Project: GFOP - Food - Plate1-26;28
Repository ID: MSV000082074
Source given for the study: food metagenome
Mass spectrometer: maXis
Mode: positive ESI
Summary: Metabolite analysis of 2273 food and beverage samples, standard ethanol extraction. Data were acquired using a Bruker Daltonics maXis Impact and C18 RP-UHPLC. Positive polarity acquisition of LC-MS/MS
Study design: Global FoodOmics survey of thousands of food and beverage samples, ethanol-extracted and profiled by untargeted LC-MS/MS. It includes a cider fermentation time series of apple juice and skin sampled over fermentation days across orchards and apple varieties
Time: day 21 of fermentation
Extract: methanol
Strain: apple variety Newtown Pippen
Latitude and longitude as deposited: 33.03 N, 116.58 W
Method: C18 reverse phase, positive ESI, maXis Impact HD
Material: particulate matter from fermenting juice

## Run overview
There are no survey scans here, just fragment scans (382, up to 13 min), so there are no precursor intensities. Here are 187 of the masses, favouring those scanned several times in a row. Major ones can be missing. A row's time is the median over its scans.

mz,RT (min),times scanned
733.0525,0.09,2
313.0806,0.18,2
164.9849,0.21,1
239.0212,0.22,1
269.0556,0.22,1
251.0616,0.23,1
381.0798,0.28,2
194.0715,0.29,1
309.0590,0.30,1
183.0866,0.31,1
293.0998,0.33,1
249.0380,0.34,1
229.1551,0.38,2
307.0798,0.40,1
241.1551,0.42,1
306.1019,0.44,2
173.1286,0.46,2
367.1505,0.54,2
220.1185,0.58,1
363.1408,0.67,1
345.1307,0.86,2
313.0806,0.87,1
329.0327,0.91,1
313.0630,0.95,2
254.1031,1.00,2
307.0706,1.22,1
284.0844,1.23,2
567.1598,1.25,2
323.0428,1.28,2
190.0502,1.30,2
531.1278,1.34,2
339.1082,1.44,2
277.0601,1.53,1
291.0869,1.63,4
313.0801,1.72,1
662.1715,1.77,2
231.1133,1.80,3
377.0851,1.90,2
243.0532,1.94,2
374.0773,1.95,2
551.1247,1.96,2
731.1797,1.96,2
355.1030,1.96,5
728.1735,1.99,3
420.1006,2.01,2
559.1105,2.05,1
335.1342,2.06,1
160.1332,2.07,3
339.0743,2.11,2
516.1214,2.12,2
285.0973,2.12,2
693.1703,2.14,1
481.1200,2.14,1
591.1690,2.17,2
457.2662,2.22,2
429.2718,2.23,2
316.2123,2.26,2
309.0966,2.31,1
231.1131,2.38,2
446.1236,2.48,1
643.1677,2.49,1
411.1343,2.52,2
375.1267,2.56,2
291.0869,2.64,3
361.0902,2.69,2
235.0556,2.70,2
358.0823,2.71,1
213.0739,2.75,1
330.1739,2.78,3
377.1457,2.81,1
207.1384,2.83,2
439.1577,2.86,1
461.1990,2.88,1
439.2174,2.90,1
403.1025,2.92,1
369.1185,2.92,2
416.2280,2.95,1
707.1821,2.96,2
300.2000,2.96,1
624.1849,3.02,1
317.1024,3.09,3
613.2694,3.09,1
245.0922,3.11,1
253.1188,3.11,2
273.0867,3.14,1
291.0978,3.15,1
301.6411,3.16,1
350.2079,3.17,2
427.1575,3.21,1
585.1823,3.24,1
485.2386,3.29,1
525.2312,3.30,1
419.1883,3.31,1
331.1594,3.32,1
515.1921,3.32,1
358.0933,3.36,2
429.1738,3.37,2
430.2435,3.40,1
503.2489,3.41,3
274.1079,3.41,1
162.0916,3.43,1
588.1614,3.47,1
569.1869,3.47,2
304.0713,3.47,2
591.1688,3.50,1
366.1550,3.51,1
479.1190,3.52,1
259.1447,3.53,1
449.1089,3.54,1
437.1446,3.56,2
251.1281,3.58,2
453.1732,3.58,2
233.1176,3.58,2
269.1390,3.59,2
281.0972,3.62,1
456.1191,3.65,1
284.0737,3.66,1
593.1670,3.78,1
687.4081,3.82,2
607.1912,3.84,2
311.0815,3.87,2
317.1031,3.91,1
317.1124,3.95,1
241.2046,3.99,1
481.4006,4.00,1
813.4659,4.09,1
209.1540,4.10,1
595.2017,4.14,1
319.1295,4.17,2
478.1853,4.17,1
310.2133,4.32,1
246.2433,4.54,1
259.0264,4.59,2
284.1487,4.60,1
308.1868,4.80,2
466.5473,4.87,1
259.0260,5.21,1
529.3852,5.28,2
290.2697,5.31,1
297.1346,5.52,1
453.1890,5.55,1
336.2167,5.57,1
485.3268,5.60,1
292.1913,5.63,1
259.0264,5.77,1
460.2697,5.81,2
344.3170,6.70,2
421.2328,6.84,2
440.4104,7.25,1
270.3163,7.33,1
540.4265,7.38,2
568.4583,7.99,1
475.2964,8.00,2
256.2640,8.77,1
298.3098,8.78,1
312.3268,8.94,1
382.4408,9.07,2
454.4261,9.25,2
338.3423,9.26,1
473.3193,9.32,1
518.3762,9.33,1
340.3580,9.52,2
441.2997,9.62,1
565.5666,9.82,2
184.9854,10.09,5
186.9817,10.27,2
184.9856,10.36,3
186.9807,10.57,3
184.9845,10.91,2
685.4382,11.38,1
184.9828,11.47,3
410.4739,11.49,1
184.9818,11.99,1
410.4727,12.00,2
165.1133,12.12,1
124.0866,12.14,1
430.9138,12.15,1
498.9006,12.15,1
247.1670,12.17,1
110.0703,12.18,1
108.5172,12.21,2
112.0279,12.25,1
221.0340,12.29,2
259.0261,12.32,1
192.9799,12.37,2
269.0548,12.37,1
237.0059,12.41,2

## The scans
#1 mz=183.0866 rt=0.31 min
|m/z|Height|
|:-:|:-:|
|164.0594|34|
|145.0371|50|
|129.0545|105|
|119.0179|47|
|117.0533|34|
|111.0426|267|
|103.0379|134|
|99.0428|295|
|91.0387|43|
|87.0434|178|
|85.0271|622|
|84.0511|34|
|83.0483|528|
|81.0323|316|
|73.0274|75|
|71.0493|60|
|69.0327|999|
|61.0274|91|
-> Tentatively Mannitol, OCC(O)C(O)C(O)C(O)CO or a related isomer (C6H14O6, [M+H]+). A better scan would help confirm this. (p = 0.50).
Structure candidates for C6H14O6 [M+H]+, most likely first:
- Mannitol, OCC(O)C(O)C(O)C(O)CO, p=0.32
- not listed, p=0.68
Assigned peaks:
- 129.0545 C6H9O3+
- 91.0387 C3H7O3+
- 87.0434 C4H7O2+
- 83.0483 C5H7O+
- 73.0274 C3H5O2+
- 71.0493 C4H7O+
- 69.0327 C4H5O+
- 61.0274 C2H5O2+

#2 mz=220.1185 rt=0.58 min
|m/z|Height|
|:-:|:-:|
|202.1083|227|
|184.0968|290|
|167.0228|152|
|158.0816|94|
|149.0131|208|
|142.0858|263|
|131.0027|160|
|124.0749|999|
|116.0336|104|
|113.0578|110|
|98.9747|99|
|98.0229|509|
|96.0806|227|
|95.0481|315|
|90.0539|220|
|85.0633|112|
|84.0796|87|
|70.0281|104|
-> Tentatively pantothenic acid, CC(C)(CO)C(O)C(=O)NCCC(=O)O (C9H17NO5, [M+H]+). A better scan would help confirm this. (p = 0.61).
Structure candidates for C9H17NO5 [M+H]+, most likely first:
- pantothenic acid, CC(C)(CO)C(O)C(=O)NCCC(=O)O, p=0.61
- 3-[(3,5-dihydroxy-3-methylpentanoyl)amino]propanoic acid, CC(O)(CCO)CC(=O)NCCC(=O)O, p=0.08
- 3-[(2,4-dihydroxy-4-methylpentanoyl)amino]propanoic acid, CC(C)(O)CC(O)C(=O)NCCC(=O)O, p=0.04
- 3-[(2,5-dihydroxy-4-methylpentanoyl)amino]propanoic acid, CC(CO)CC(O)C(=O)NCCC(=O)O, p=0.04
- not listed, p=0.23
Assigned peaks:
- 184.0968 C9H14NO3+
- 158.0816 C7H12NO3+
- 142.0858 C7H12NO2+
- 124.0749 C7H10NO+
- 116.0336 C4H6NO3+
- 98.0229 C4H4NO2+
- 96.0806 C6H10N+
- 95.0481 C6H7O+
- 90.0539 C3H8NO2+
- 70.0281 C3H4NO+

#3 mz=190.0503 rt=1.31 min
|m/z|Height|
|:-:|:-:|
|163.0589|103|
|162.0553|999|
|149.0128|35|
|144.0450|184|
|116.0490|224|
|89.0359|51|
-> Level 2: Kynurenic acid | C10H7NO3 | [M+H]+ | O=C(O)c1cc(=O)c2ccccc2[nH]1 Alternative with the same formula: 1-oxo-1,2-dihydroisoquinoline-3-carboxylic acid (O=C(O)c1cc2ccccc2c(=O)[nH]1).
Assigned peaks:
- 162.0553 C9H8NO2+
- 144.0450 C9H6NO+
- 116.0490 C8H6N+

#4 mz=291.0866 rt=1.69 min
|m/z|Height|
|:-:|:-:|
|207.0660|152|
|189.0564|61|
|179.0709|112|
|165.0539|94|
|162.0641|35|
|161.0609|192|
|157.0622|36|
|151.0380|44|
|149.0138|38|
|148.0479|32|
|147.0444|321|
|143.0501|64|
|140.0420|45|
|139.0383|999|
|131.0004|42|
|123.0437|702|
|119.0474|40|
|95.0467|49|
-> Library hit: epicatechin; C15H14O6; [M+H]+; c1c(C2Oc3cc(O)cc(O)c3CC2O)ccc(O)c1O. Could also be 3`,4,4`,5,7-Pentahydroxyflavan (Oc1cc(O)c2c(c1)OC(c1ccc(O)c(O)c1)CC2O).
Assigned peaks:
- 207.0660 C11H11O4+
- 179.0709 C10H11O3+
- 165.0539 C9H9O3+
- 151.0380 C8H7O3+
- 147.0444 C9H7O2+
- 139.0383 C7H7O3+
- 123.0437 C7H7O2+

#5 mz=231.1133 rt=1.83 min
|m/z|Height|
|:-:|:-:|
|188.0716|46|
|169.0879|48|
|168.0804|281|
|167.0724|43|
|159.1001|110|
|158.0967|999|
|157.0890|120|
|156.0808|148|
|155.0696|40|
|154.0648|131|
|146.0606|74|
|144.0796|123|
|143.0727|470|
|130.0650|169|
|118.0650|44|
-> [M+H]+, C13H14N2O2, CC1NC(C(=O)O)Cc2c1[nH]c1ccccc21, Tetrahydroharman-3-carboxylic acid [level 2].
Assigned peaks:
- 168.0804 C12H10N+
- 158.0967 C11H12N+
- 157.0890 C11H11N+•
- 156.0808 C11H10N+
- 154.0648 C11H8N+
- 146.0606 C9H8NO+
- 143.0727 C10H9N+•
- 130.0650 C9H8N+ indolylmethyl (quinolinium)
- 118.0650 C8H8N+

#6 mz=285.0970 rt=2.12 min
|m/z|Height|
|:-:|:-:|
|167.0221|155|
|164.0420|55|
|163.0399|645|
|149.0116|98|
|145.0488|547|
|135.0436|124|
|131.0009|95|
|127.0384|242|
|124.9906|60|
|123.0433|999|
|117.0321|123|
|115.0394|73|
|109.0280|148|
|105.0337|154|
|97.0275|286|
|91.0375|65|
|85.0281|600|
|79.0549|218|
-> Likely Benzoyl-beta-D-glucoside, O=C(OC1OC(CO)C(O)C(O)C1O)c1ccccc1 or a close isomer (C13H16O7, [M+H]+). (p = 0.74). Likely class: Organooxygen compounds.
Assigned peaks:
- 145.0488 C6H9O4+
- 135.0436 C8H7O2+
- 127.0384 C6H7O3+
- 123.0433 C7H7O2+
- 115.0394 C5H7O3+
- 109.0280 C6H5O2+
- 105.0337 C7H5O+
- 97.0275 C5H5O2+
- 85.0281 C4H5O2+
- 79.0549 C6H7+

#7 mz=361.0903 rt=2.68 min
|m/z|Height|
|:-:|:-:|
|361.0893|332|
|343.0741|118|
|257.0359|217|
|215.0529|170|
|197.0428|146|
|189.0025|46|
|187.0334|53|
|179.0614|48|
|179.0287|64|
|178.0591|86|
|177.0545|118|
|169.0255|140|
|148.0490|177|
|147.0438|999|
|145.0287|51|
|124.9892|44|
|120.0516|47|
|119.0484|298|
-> [M+Na]+ of C16H18O8, probably O=C(C=Cc1ccc(O)cc1)OC1CC(O)(C(=O)O)CC(O)C1O. (p = 0.72).
Structure candidates for C16H18O8 [M+Na]+, most likely first:
- O=C(C=Cc1ccc(O)cc1)OC1CC(O)(C(=O)O)CC(O)C1O, p=0.72
- 4-P-Coumaroylquinic acid, O=C(C=Cc1ccc(O)cc1)OC1C(O)CC(O)(C(=O)O)CC1O, p=0.04
- not listed, p=0.24
Assigned peaks:
- 361.0893 C16H18NaO8+ precursor
- 215.0529 C7H12NaO6+
- 197.0428 C7H10NaO5+
- 189.0025 C6H5O7+
- 177.0545 C10H9O3+
- 169.0255 C9H6NaO2+
- 147.0438 C9H7O2+ coumaroyl acylium
- 145.0287 C9H5O2+
- 119.0484 C8H7O+ (piece *C=Cc1ccc(O)cc1)

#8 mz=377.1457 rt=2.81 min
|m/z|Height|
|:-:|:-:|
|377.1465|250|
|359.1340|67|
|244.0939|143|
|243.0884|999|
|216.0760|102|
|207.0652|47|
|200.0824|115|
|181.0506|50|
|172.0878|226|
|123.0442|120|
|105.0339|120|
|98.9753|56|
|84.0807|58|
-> C17H20N4O6, seen as [M+H]+; assigned to Riboflavin, Cc1cc2nc3c(=O)[nH]c(=O)nc-3n(CC(O)C(O)C(O)CO)c2cc1C. (p = 0.93).
Structure candidates for C17H20N4O6 [M+H]+, most likely first:
- Riboflavin, Cc1cc2nc3c(=O)[nH]c(=O)nc-3n(CC(O)C(O)C(O)CO)c2cc1C, p=0.93
- not listed, p=0.07
Assigned peaks:
- 377.1465 C17H21N4O6+ precursor
- 359.1340 C17H19N4O5+
- 216.0760 C11H10N3O2+
- 207.0652 C11H11O4+
- 200.0824 C11H10N3O+
- 172.0878 C12H12O+•
- 123.0442 C7H7O2+
- 105.0339 C7H5O+
- 84.0807 C5H10N+

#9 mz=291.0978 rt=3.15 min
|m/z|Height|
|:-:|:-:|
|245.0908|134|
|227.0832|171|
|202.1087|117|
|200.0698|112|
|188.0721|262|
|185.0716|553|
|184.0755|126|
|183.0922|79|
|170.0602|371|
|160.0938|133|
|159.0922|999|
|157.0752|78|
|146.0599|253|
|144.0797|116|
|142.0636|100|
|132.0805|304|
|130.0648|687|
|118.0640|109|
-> Tentatively Malonyltryptophan, O=C(O)CC(=O)NC(Cc1c[nH]c2ccccc12)C(=O)O (C14H14N2O5, [M+H]+). (p = 0.66). Likely class: Carboxylic acids and derivatives.
Structure candidates for C14H14N2O5 [M+H]+, most likely first:
- Malonyltryptophan, O=C(O)CC(=O)NC(Cc1c[nH]c2ccccc12)C(=O)O, p=0.66
- not listed, p=0.34
Assigned peaks:
- 200.0698 C12H10NO2+
- 185.0716 C11H9N2O+
- 184.0755 C12H10NO+
- 183.0922 C12H11N2+
- 170.0602 C11H8NO+
- 159.0922 C10H11N2+
- 157.0752 C10H9N2+
- 146.0599 C9H8NO+
- 144.0797 C10H10N+
- 132.0805 C9H10N+
- 130.0648 C9H8N+
- 118.0640 C8H8N+

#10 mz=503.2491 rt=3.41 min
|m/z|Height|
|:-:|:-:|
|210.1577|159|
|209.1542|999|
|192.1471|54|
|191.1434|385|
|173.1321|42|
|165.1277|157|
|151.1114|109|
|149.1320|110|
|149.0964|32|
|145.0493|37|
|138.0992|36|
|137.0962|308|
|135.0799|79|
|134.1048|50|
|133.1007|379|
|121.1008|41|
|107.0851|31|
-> Tentatively CC1=C(C=CC(C)OC2OC(COC3OCC(O)C(O)C3O)C(O)C(O)C2O)C(C)(C)CC(=O)C1 or a related isomer (C24H38O11, [M+H]+). (p = 0.51). Likely class: Fatty Acyls.
Structure candidates for C24H38O11 [M+H]+, most likely first:
- CC1=C(C=CC(C)OC2OC(COC3OCC(O)C(O)C3O)C(O)C(O)C2O)C(C)(C)CC(=O)C1, p=0.25
- CC1=CC(=O)CC(C)(C)C1C=CC(C)OC1OC(COC2OC(CO)C(O)C2O)C(O)C(O)C1O, p=0.07
- CC1=C(C=CC(C)OC2OC(CO)C(O)C(O)C2OC2OCC(O)(CO)C2O)C(C)(C)CC(=O)C1, p=0.05
- 3-Oxo-alpha-ionol 9-[apiosyl-(1->6)-glucoside], CC1=CC(=O)CC(C)(C)C1C=CC(C)OC1OC(COC2OCC(O)(CO)C2O)C(O)C(O)C1O, p=0.03
- not listed, p=0.60
Assigned peaks:
- 209.1542 C13H21O2+
- 191.1434 C13H19O+
- 173.1321 C13H17+
- 165.1277 C11H17O+
- 151.1114 C10H15O+
- 149.1320 C11H17+
- 137.0962 C9H13O+
- 135.0799 C9H11O+
- 133.1007 C10H13+
- 121.1008 C9H13+

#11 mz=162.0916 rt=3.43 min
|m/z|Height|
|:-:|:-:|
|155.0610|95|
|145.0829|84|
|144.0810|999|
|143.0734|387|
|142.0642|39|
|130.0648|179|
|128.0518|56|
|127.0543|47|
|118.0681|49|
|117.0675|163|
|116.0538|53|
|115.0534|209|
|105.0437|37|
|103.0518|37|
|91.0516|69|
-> [M+H]+ of C10H11NO, probably Indole-3-ethanol, OCCc1c[nH]c2ccccc12. (p = 0.77). Likely class: Indoles and derivatives.
Structure candidates for C10H11NO [M+H]+, most likely first:
- Indole-3-ethanol, OCCc1c[nH]c2ccccc12, p=0.77
- not listed, p=0.23
Assigned peaks:
- 144.0810 C10H10N+
- 143.0734 C10H9N+•
- 130.0648 C9H8N+ indolylmethyl (quinolinium)
- 127.0543 C10H7+
- 115.0534 C9H7+

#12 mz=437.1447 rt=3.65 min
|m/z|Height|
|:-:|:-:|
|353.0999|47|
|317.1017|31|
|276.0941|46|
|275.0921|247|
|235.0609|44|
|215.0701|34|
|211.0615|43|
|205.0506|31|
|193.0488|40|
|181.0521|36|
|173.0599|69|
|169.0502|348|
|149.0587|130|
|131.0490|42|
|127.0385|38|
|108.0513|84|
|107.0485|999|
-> Phloridzin, C21H24O10, [M+H]+, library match (level 2). SMILES O=C(CCc1ccc(O)cc1)c1c(O)cc(O)cc1OC1OC(CO)C(O)C(O)C1O No standard was run, so an isomer is possible.
Assigned peaks:
- 317.1017 C17H17O6+
- 275.0921 C15H15O5+
- 215.0701 C13H11O3+
- 193.0488 C10H9O4+
- 173.0599 C11H9O2+
- 169.0502 C8H9O4+
- 149.0587 C9H9O2+
- 131.0490 C9H7O+
- 127.0385 C6H7O3+
- 107.0485 C7H7O+

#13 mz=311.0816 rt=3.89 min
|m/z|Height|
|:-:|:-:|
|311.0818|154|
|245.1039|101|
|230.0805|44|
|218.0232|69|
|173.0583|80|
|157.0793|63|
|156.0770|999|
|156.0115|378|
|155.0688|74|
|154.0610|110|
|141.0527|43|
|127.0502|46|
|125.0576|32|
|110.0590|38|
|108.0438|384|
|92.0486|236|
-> Level 2: Sulfadimethoxine | C12H14N4O4S | [M+H]+ | O(C)c1cc(NS(=O)(=O)c2ccc(N)cc2)nc(OC)n1 The isomer Sulfadoxine (COc1ncnc(NS(=O)(=O)c2ccc(N)cc2)c1OC) fits about as well. (Benzenoids / Benzene and substituted derivatives).
Assigned peaks:
- 311.0818 C12H15N4O4S+ precursor
- 245.1039 C12H13N4O2+
- 218.0232 C6H8N3O4S+
- 156.0770 C6H10N3O2+
- 156.0115 C6H6NO2S+
- 154.0610 C6H8N3O2+
- 127.0502 C5H7N2O2+
- 108.0438 C6H6NO+
- 92.0486 C6H6N+

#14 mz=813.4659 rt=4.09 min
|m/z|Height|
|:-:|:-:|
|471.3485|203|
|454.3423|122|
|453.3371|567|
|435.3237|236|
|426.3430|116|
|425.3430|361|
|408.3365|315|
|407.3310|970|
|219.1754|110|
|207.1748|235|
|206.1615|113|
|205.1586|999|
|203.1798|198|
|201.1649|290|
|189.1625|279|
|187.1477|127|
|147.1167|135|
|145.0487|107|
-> Tentatively CC1(C)CCC2(C(=O)OC3OC(COC4OC(CO)C(O)C(O)C4O)C(O)C(O)C3O)CCC3(C)C(=CCC4C5(C)CC(O)C(O)C(C)(C)C5CCC43C)C2C1O or a related isomer (C42H68O15, [M+H]+). (p = 0.52). Likely class: Prenol lipids.
Assigned peaks:
- 453.3371 C30H45O3+
- 435.3237 C30H43O2+
- 407.3310 C29H43O+
- 207.1748 C14H23O+
- 205.1586 C14H21O+
- 203.1798 C15H23+
- 187.1477 C14H19+
- 147.1167 C11H15+
- 145.0487 C6H9O4+

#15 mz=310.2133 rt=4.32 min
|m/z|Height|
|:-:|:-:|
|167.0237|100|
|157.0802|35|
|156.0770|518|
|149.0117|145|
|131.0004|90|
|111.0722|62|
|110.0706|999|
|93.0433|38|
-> C16H27N3O3, seen as [M+H]+. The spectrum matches C10:0 N-Acyl Histidine, CCCCCCCCCC(=O)NC(Cc1c[nH]cn1)C(=O)O (MSI level 2). Ambiguous: His-C10:0 (CCCCCCCCCC(=O)NC(Cc1ncc[nH]1)C(=O)O) fits too.
Assigned peaks:
- 156.0770 C6H10N3O2+
- 110.0706 C5H8N3+

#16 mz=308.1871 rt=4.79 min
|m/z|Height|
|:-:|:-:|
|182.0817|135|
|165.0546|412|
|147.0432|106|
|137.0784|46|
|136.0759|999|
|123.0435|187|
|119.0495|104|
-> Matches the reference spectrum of Tyr-C8:0. Formula C17H25NO4, ion [M+H]+, structure CCCCCCCC(=O)NC(Cc1ccc(O)cc1)C(=O)O. No standard was run, so an isomer is possible.
Assigned peaks:
- 182.0817 C9H12NO3+ (piece *NC(Cc1ccc(O)cc1)C(=O)O)
- 165.0546 C9H9O3+ (piece *C(Cc1ccc(O)cc1)C(=O)O)
- 147.0432 C9H7O2+
- 136.0759 C8H10NO+ tyrosine immonium
- 123.0435 C7H7O2+
- 119.0495 C8H7O+

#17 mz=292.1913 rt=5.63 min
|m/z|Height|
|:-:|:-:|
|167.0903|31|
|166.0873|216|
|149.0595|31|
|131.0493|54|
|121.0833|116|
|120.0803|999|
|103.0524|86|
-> Phe-C8:0, C17H25NO3, [M+H]+, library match (level 2). SMILES CCCCCCCC(=O)NC(Cc1ccccc1)C(=O)O.
Assigned peaks:
- 149.0595 C9H9O2+ (piece *C(Cc1ccccc1)C(=O)O)
- 131.0493 C9H7O+
- 120.0803 C8H10N+ phenylalanine immonium

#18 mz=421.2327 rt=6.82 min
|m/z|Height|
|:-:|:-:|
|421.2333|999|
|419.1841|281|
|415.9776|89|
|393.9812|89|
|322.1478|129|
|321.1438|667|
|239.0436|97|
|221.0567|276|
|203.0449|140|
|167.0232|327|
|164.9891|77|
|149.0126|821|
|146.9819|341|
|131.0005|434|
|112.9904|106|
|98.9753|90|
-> [M+Na]+ of C18H39O7P, probably Tri(butoxyethyl)phosphate, CCCCOCCOP(=O)(OCCOCCCC)OCCOCCCC. (p = 0.89). Likely class: Organic phosphoric acids and derivatives.
Structure candidates for C18H39O7P [M+Na]+, most likely first:
- Tri(butoxyethyl)phosphate, CCCCOCCOP(=O)(OCCOCCCC)OCCOCCCC, p=0.89
- not listed, p=0.11
Assigned peaks:
- 421.2333 C18H39NaO7P+ precursor
- 321.1438 C12H27NaO6P+
- 203.0449 C6H13NaO4P+
- 146.9819 C2H5NaO4P+

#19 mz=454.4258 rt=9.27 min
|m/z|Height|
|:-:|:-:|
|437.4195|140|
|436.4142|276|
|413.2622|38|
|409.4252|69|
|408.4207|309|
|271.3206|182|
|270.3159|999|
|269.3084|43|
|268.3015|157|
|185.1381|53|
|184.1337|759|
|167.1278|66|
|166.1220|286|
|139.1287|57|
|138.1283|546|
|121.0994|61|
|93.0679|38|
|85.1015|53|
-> Tentatively 10-(octadecylamino)-10-oxodecanoic acid, CCCCCCCCCCCCCCCCCCNC(=O)CCCCCCCCC(=O)O or a related isomer (C28H55NO3, [M+H]+). (p = 0.69). Likely class: Fatty Acyls.
Assigned peaks:
- 436.4142 C28H54NO2+
- 408.4207 C27H54NO+
- 270.3159 C18H40N+
- 184.1337 C10H18NO2+
- 166.1220 C10H16NO+
- 138.1283 C9H16N+
- 85.1015 C6H13+

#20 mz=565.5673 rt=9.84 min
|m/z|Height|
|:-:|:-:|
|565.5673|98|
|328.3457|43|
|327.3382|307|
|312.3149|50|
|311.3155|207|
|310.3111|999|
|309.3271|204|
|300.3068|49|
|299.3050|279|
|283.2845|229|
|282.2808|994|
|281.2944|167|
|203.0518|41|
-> Likely N-[2-(hexadecanoylamino)ethyl]octadecanamide, CCCCCCCCCCCCCCCCCC(=O)NCCNC(=O)CCCCCCCCCCCCCCC or a close isomer (C36H72N2O2, [M+H]+).

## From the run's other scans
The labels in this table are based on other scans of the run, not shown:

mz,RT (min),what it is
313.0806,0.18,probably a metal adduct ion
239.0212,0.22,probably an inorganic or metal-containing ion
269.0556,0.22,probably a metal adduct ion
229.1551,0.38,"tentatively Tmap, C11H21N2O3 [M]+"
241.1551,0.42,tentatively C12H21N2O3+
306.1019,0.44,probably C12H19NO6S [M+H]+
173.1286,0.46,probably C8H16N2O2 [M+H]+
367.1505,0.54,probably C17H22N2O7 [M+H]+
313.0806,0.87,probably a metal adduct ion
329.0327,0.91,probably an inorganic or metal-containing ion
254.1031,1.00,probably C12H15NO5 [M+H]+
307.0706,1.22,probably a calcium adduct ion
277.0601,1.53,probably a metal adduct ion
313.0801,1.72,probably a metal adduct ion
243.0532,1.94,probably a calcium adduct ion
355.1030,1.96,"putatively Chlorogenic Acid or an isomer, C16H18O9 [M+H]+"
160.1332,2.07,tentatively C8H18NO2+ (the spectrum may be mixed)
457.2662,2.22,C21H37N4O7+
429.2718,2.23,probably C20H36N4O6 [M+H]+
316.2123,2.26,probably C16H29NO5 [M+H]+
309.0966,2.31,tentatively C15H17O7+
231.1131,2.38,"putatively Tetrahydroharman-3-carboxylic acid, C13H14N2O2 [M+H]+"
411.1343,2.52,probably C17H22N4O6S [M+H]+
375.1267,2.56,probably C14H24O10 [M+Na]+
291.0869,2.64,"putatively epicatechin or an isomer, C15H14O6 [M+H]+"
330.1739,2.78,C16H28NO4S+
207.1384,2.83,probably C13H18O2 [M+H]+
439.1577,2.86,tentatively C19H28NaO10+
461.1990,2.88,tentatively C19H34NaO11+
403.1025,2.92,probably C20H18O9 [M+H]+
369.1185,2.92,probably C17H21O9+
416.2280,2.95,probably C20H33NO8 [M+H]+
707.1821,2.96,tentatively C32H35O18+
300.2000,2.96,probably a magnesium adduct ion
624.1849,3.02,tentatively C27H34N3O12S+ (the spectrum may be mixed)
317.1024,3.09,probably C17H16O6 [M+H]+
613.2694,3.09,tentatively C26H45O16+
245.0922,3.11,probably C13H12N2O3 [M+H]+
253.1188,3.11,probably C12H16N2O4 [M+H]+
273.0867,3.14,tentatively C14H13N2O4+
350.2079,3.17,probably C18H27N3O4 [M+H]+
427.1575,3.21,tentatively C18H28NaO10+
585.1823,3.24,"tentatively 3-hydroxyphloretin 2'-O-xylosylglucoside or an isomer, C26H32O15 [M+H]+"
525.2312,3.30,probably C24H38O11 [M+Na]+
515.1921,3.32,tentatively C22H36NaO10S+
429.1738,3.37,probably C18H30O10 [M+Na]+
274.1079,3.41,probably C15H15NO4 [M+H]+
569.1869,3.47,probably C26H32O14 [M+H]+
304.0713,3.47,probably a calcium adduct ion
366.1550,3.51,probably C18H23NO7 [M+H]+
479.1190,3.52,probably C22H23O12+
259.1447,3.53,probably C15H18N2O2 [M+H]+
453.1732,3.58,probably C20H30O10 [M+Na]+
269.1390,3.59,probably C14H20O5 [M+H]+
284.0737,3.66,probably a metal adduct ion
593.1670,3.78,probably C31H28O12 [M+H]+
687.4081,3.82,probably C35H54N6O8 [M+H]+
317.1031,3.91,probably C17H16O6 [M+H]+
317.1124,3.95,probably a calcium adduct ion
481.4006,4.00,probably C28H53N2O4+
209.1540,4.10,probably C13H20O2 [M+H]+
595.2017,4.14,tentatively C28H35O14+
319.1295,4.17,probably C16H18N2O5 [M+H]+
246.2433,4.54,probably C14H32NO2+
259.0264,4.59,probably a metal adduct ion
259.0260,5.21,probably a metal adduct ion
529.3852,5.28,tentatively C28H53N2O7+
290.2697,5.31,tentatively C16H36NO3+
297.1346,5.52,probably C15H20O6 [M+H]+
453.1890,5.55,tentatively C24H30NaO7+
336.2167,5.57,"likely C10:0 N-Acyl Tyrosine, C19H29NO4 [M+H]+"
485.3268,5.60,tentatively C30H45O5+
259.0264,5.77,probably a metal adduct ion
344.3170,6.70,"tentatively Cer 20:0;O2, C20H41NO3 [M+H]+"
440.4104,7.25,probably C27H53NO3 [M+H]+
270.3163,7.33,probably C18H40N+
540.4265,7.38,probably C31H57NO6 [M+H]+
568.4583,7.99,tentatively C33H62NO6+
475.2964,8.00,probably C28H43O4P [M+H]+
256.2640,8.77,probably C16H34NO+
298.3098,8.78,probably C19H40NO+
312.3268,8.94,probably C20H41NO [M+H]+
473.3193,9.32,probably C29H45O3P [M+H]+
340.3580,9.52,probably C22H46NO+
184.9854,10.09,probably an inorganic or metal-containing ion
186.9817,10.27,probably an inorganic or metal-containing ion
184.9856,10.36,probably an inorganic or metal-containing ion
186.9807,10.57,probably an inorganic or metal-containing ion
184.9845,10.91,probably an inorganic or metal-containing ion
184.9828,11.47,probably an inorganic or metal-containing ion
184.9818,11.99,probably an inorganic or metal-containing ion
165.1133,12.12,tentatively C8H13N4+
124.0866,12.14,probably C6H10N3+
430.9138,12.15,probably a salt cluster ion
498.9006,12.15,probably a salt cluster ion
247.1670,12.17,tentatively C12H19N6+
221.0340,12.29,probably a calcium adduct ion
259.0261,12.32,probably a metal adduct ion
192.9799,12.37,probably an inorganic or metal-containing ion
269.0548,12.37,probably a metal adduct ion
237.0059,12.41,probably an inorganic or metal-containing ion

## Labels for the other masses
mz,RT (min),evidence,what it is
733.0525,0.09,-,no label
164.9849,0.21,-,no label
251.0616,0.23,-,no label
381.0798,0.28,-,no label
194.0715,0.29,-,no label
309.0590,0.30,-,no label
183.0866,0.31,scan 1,"tentatively Mannitol or an isomer, C6H14O6 [M+H]+"
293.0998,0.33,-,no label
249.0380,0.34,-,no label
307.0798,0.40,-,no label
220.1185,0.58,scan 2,"tentatively pantothenic acid, C9H17NO5 [M+H]+"
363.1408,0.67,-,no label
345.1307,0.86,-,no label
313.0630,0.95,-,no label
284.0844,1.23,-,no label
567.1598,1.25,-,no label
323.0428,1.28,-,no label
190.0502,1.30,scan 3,"putatively Kynurenic acid or an isomer, C10H7NO3 [M+H]+"
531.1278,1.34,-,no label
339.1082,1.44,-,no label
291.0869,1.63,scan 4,"putatively epicatechin or an isomer, C15H14O6 [M+H]+"
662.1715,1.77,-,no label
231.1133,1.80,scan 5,"putatively Tetrahydroharman-3-carboxylic acid, C13H14N2O2 [M+H]+"
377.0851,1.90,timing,probably [M+Na]+ of the molecule that gives 355.1030 (putatively Chlorogenic Acid or an isomer)
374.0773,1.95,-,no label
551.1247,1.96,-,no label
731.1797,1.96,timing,probably [2M+Na]+ of the molecule that gives 355.1030 (putatively Chlorogenic Acid or an isomer)
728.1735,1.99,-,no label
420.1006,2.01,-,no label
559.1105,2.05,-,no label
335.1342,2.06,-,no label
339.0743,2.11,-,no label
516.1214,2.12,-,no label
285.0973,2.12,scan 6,"likely Benzoyl-beta-D-glucoside or an isomer, C13H16O7 [M+H]+"
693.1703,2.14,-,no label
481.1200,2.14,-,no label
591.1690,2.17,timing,probably [2M+Na]+ of the molecule that gives 285.0973 (likely Benzoyl-beta-D-glucoside or an isomer)
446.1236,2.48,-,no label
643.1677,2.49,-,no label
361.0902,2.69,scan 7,"likely O=C(C=Cc1ccc(O)cc1)OC1CC(O)(C(=O)O)CC(O)C1O, C16H18O8 [M+Na]+"
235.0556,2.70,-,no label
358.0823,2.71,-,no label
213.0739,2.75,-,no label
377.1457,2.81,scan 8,"Riboflavin, C17H20N4O6 [M+H]+"
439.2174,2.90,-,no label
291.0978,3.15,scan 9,"tentatively Malonyltryptophan, C14H14N2O5 [M+H]+"
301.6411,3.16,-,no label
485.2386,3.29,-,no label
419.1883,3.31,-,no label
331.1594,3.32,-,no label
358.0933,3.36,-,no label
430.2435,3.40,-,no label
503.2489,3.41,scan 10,"tentatively CC1=C(C=CC(C)OC2OC(COC3OCC(O)C(O)C3O)C(O)C(O)C2O)C(C)(C)CC(=O)C1 or an isomer, C24H38O11 [M+H]+"
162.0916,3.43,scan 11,"likely Indole-3-ethanol, C10H11NO [M+H]+"
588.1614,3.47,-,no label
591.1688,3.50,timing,probably [M+Na]+ of the molecule that gives 569.1869 (C26H32O14)
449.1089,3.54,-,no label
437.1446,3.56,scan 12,"putatively Phloridzin or an isomer, C21H24O10 [M+H]+"
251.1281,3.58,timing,probably [M+H-H2O]+ of the molecule that gives 269.1390 (C14H20O5)
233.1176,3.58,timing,probably [M+H-2H2O]+ of the molecule that gives 269.1390 (C14H20O5)
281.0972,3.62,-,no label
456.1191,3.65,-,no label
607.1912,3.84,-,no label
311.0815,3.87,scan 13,"putatively Sulfadimethoxine or an isomer, C12H14N4O4S [M+H]+, often an added standard"
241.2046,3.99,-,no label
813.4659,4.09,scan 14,"tentatively CC1(C)CCC2(C(=O)OC3OC(COC4OC(CO)C(O)C(O)C4O)C(O)C(O)C3O)CCC3(C)C(=CCC4C5(C)CC(O)C(O)C(C)(C)C5CCC43C)C2C1O or an isomer, C42H68O15 [M+H]+"
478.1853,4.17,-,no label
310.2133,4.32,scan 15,"putatively C10:0 N-Acyl Histidine or an isomer, C16H27N3O3 [M+H]+"
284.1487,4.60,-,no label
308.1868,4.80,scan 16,"putatively Tyr-C8:0, C17H25NO4 [M+H]+"
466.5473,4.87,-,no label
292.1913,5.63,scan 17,"putatively Phe-C8:0, C17H25NO3 [M+H]+"
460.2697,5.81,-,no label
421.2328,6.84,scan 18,"likely Tri(butoxyethyl)phosphate, C18H39O7P [M+Na]+, usually a lab contaminant"
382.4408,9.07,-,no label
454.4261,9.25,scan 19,"tentatively 10-(octadecylamino)-10-oxodecanoic acid or an isomer, C28H55NO3 [M+H]+, usually a lab contaminant"
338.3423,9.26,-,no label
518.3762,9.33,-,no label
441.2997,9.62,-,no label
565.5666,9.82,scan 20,"likely N-[2-(hexadecanoylamino)ethyl]octadecanamide or an isomer, C36H72N2O2 [M+H]+, usually a lab contaminant"
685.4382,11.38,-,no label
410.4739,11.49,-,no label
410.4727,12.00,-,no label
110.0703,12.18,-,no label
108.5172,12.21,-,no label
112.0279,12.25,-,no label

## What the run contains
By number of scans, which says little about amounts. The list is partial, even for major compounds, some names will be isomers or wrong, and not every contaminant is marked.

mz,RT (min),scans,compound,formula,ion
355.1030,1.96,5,putatively Chlorogenic Acid or an isomer,C16H18O9,[M+H]+
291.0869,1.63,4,putatively epicatechin or an isomer,C15H14O6,[M+H]+
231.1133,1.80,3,putatively Tetrahydroharman-3-carboxylic acid,C13H14N2O2,[M+H]+
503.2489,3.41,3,tentatively CC1=C(C=CC(C)OC2OC(COC3OCC(O)C(O)C3O)C(O)C(O)C2O)C(C)(C)CC(=O)C1 or an isomer,C24H38O11,[M+H]+
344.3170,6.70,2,tentatively Cer 20:0;O2,C20H41NO3,[M+H]+
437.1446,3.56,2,putatively Phloridzin or an isomer,C21H24O10,[M+H]+
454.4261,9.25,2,"tentatively 10-(octadecylamino)-10-oxodecanoic acid or an isomer, usually a lab contaminant",C28H55NO3,[M+H]+
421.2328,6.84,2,"likely Tri(butoxyethyl)phosphate, usually a lab contaminant",C18H39O7P,[M+Na]+
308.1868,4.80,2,putatively Tyr-C8:0,C17H25NO4,[M+H]+
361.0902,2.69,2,likely O=C(C=Cc1ccc(O)cc1)OC1CC(O)(C(=O)O)CC(O)C1O,C16H18O8,[M+Na]+
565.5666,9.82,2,"likely N-[2-(hexadecanoylamino)ethyl]octadecanamide or an isomer, usually a lab contaminant",C36H72N2O2,[M+H]+
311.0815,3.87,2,"putatively Sulfadimethoxine or an isomer, often an added standard",C12H14N4O4S,[M+H]+
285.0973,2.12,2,likely Benzoyl-beta-D-glucoside or an isomer,C13H16O7,[M+H]+
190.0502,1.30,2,putatively Kynurenic acid or an isomer,C10H7NO3,[M+H]+
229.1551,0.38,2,tentatively Tmap,C11H21N2O3,[M]+
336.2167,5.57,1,likely C10:0 N-Acyl Tyrosine,C19H29NO4,[M+H]+
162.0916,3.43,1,likely Indole-3-ethanol,C10H11NO,[M+H]+
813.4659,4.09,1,tentatively CC1(C)CCC2(C(=O)OC3OC(COC4OC(CO)C(O)C(O)C4O)C(O)C(O)C3O)CCC3(C)C(=CCC4C5(C)CC(O)C(O)C(C)(C)C5CCC43C)C2C1O or an isomer,C42H68O15,[M+H]+
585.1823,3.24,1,tentatively 3-hydroxyphloretin 2'-O-xylosylglucoside or an isomer,C26H32O15,[M+H]+
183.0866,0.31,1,tentatively Mannitol or an isomer,C6H14O6,[M+H]+
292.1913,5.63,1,putatively Phe-C8:0,C17H25NO3,[M+H]+
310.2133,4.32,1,putatively C10:0 N-Acyl Histidine or an isomer,C16H27N3O3,[M+H]+
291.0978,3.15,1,tentatively Malonyltryptophan,C14H14N2O5,[M+H]+
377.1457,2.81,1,Riboflavin,C17H20N4O6,[M+H]+
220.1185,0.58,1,tentatively pantothenic acid,C9H17NO5,[M+H]+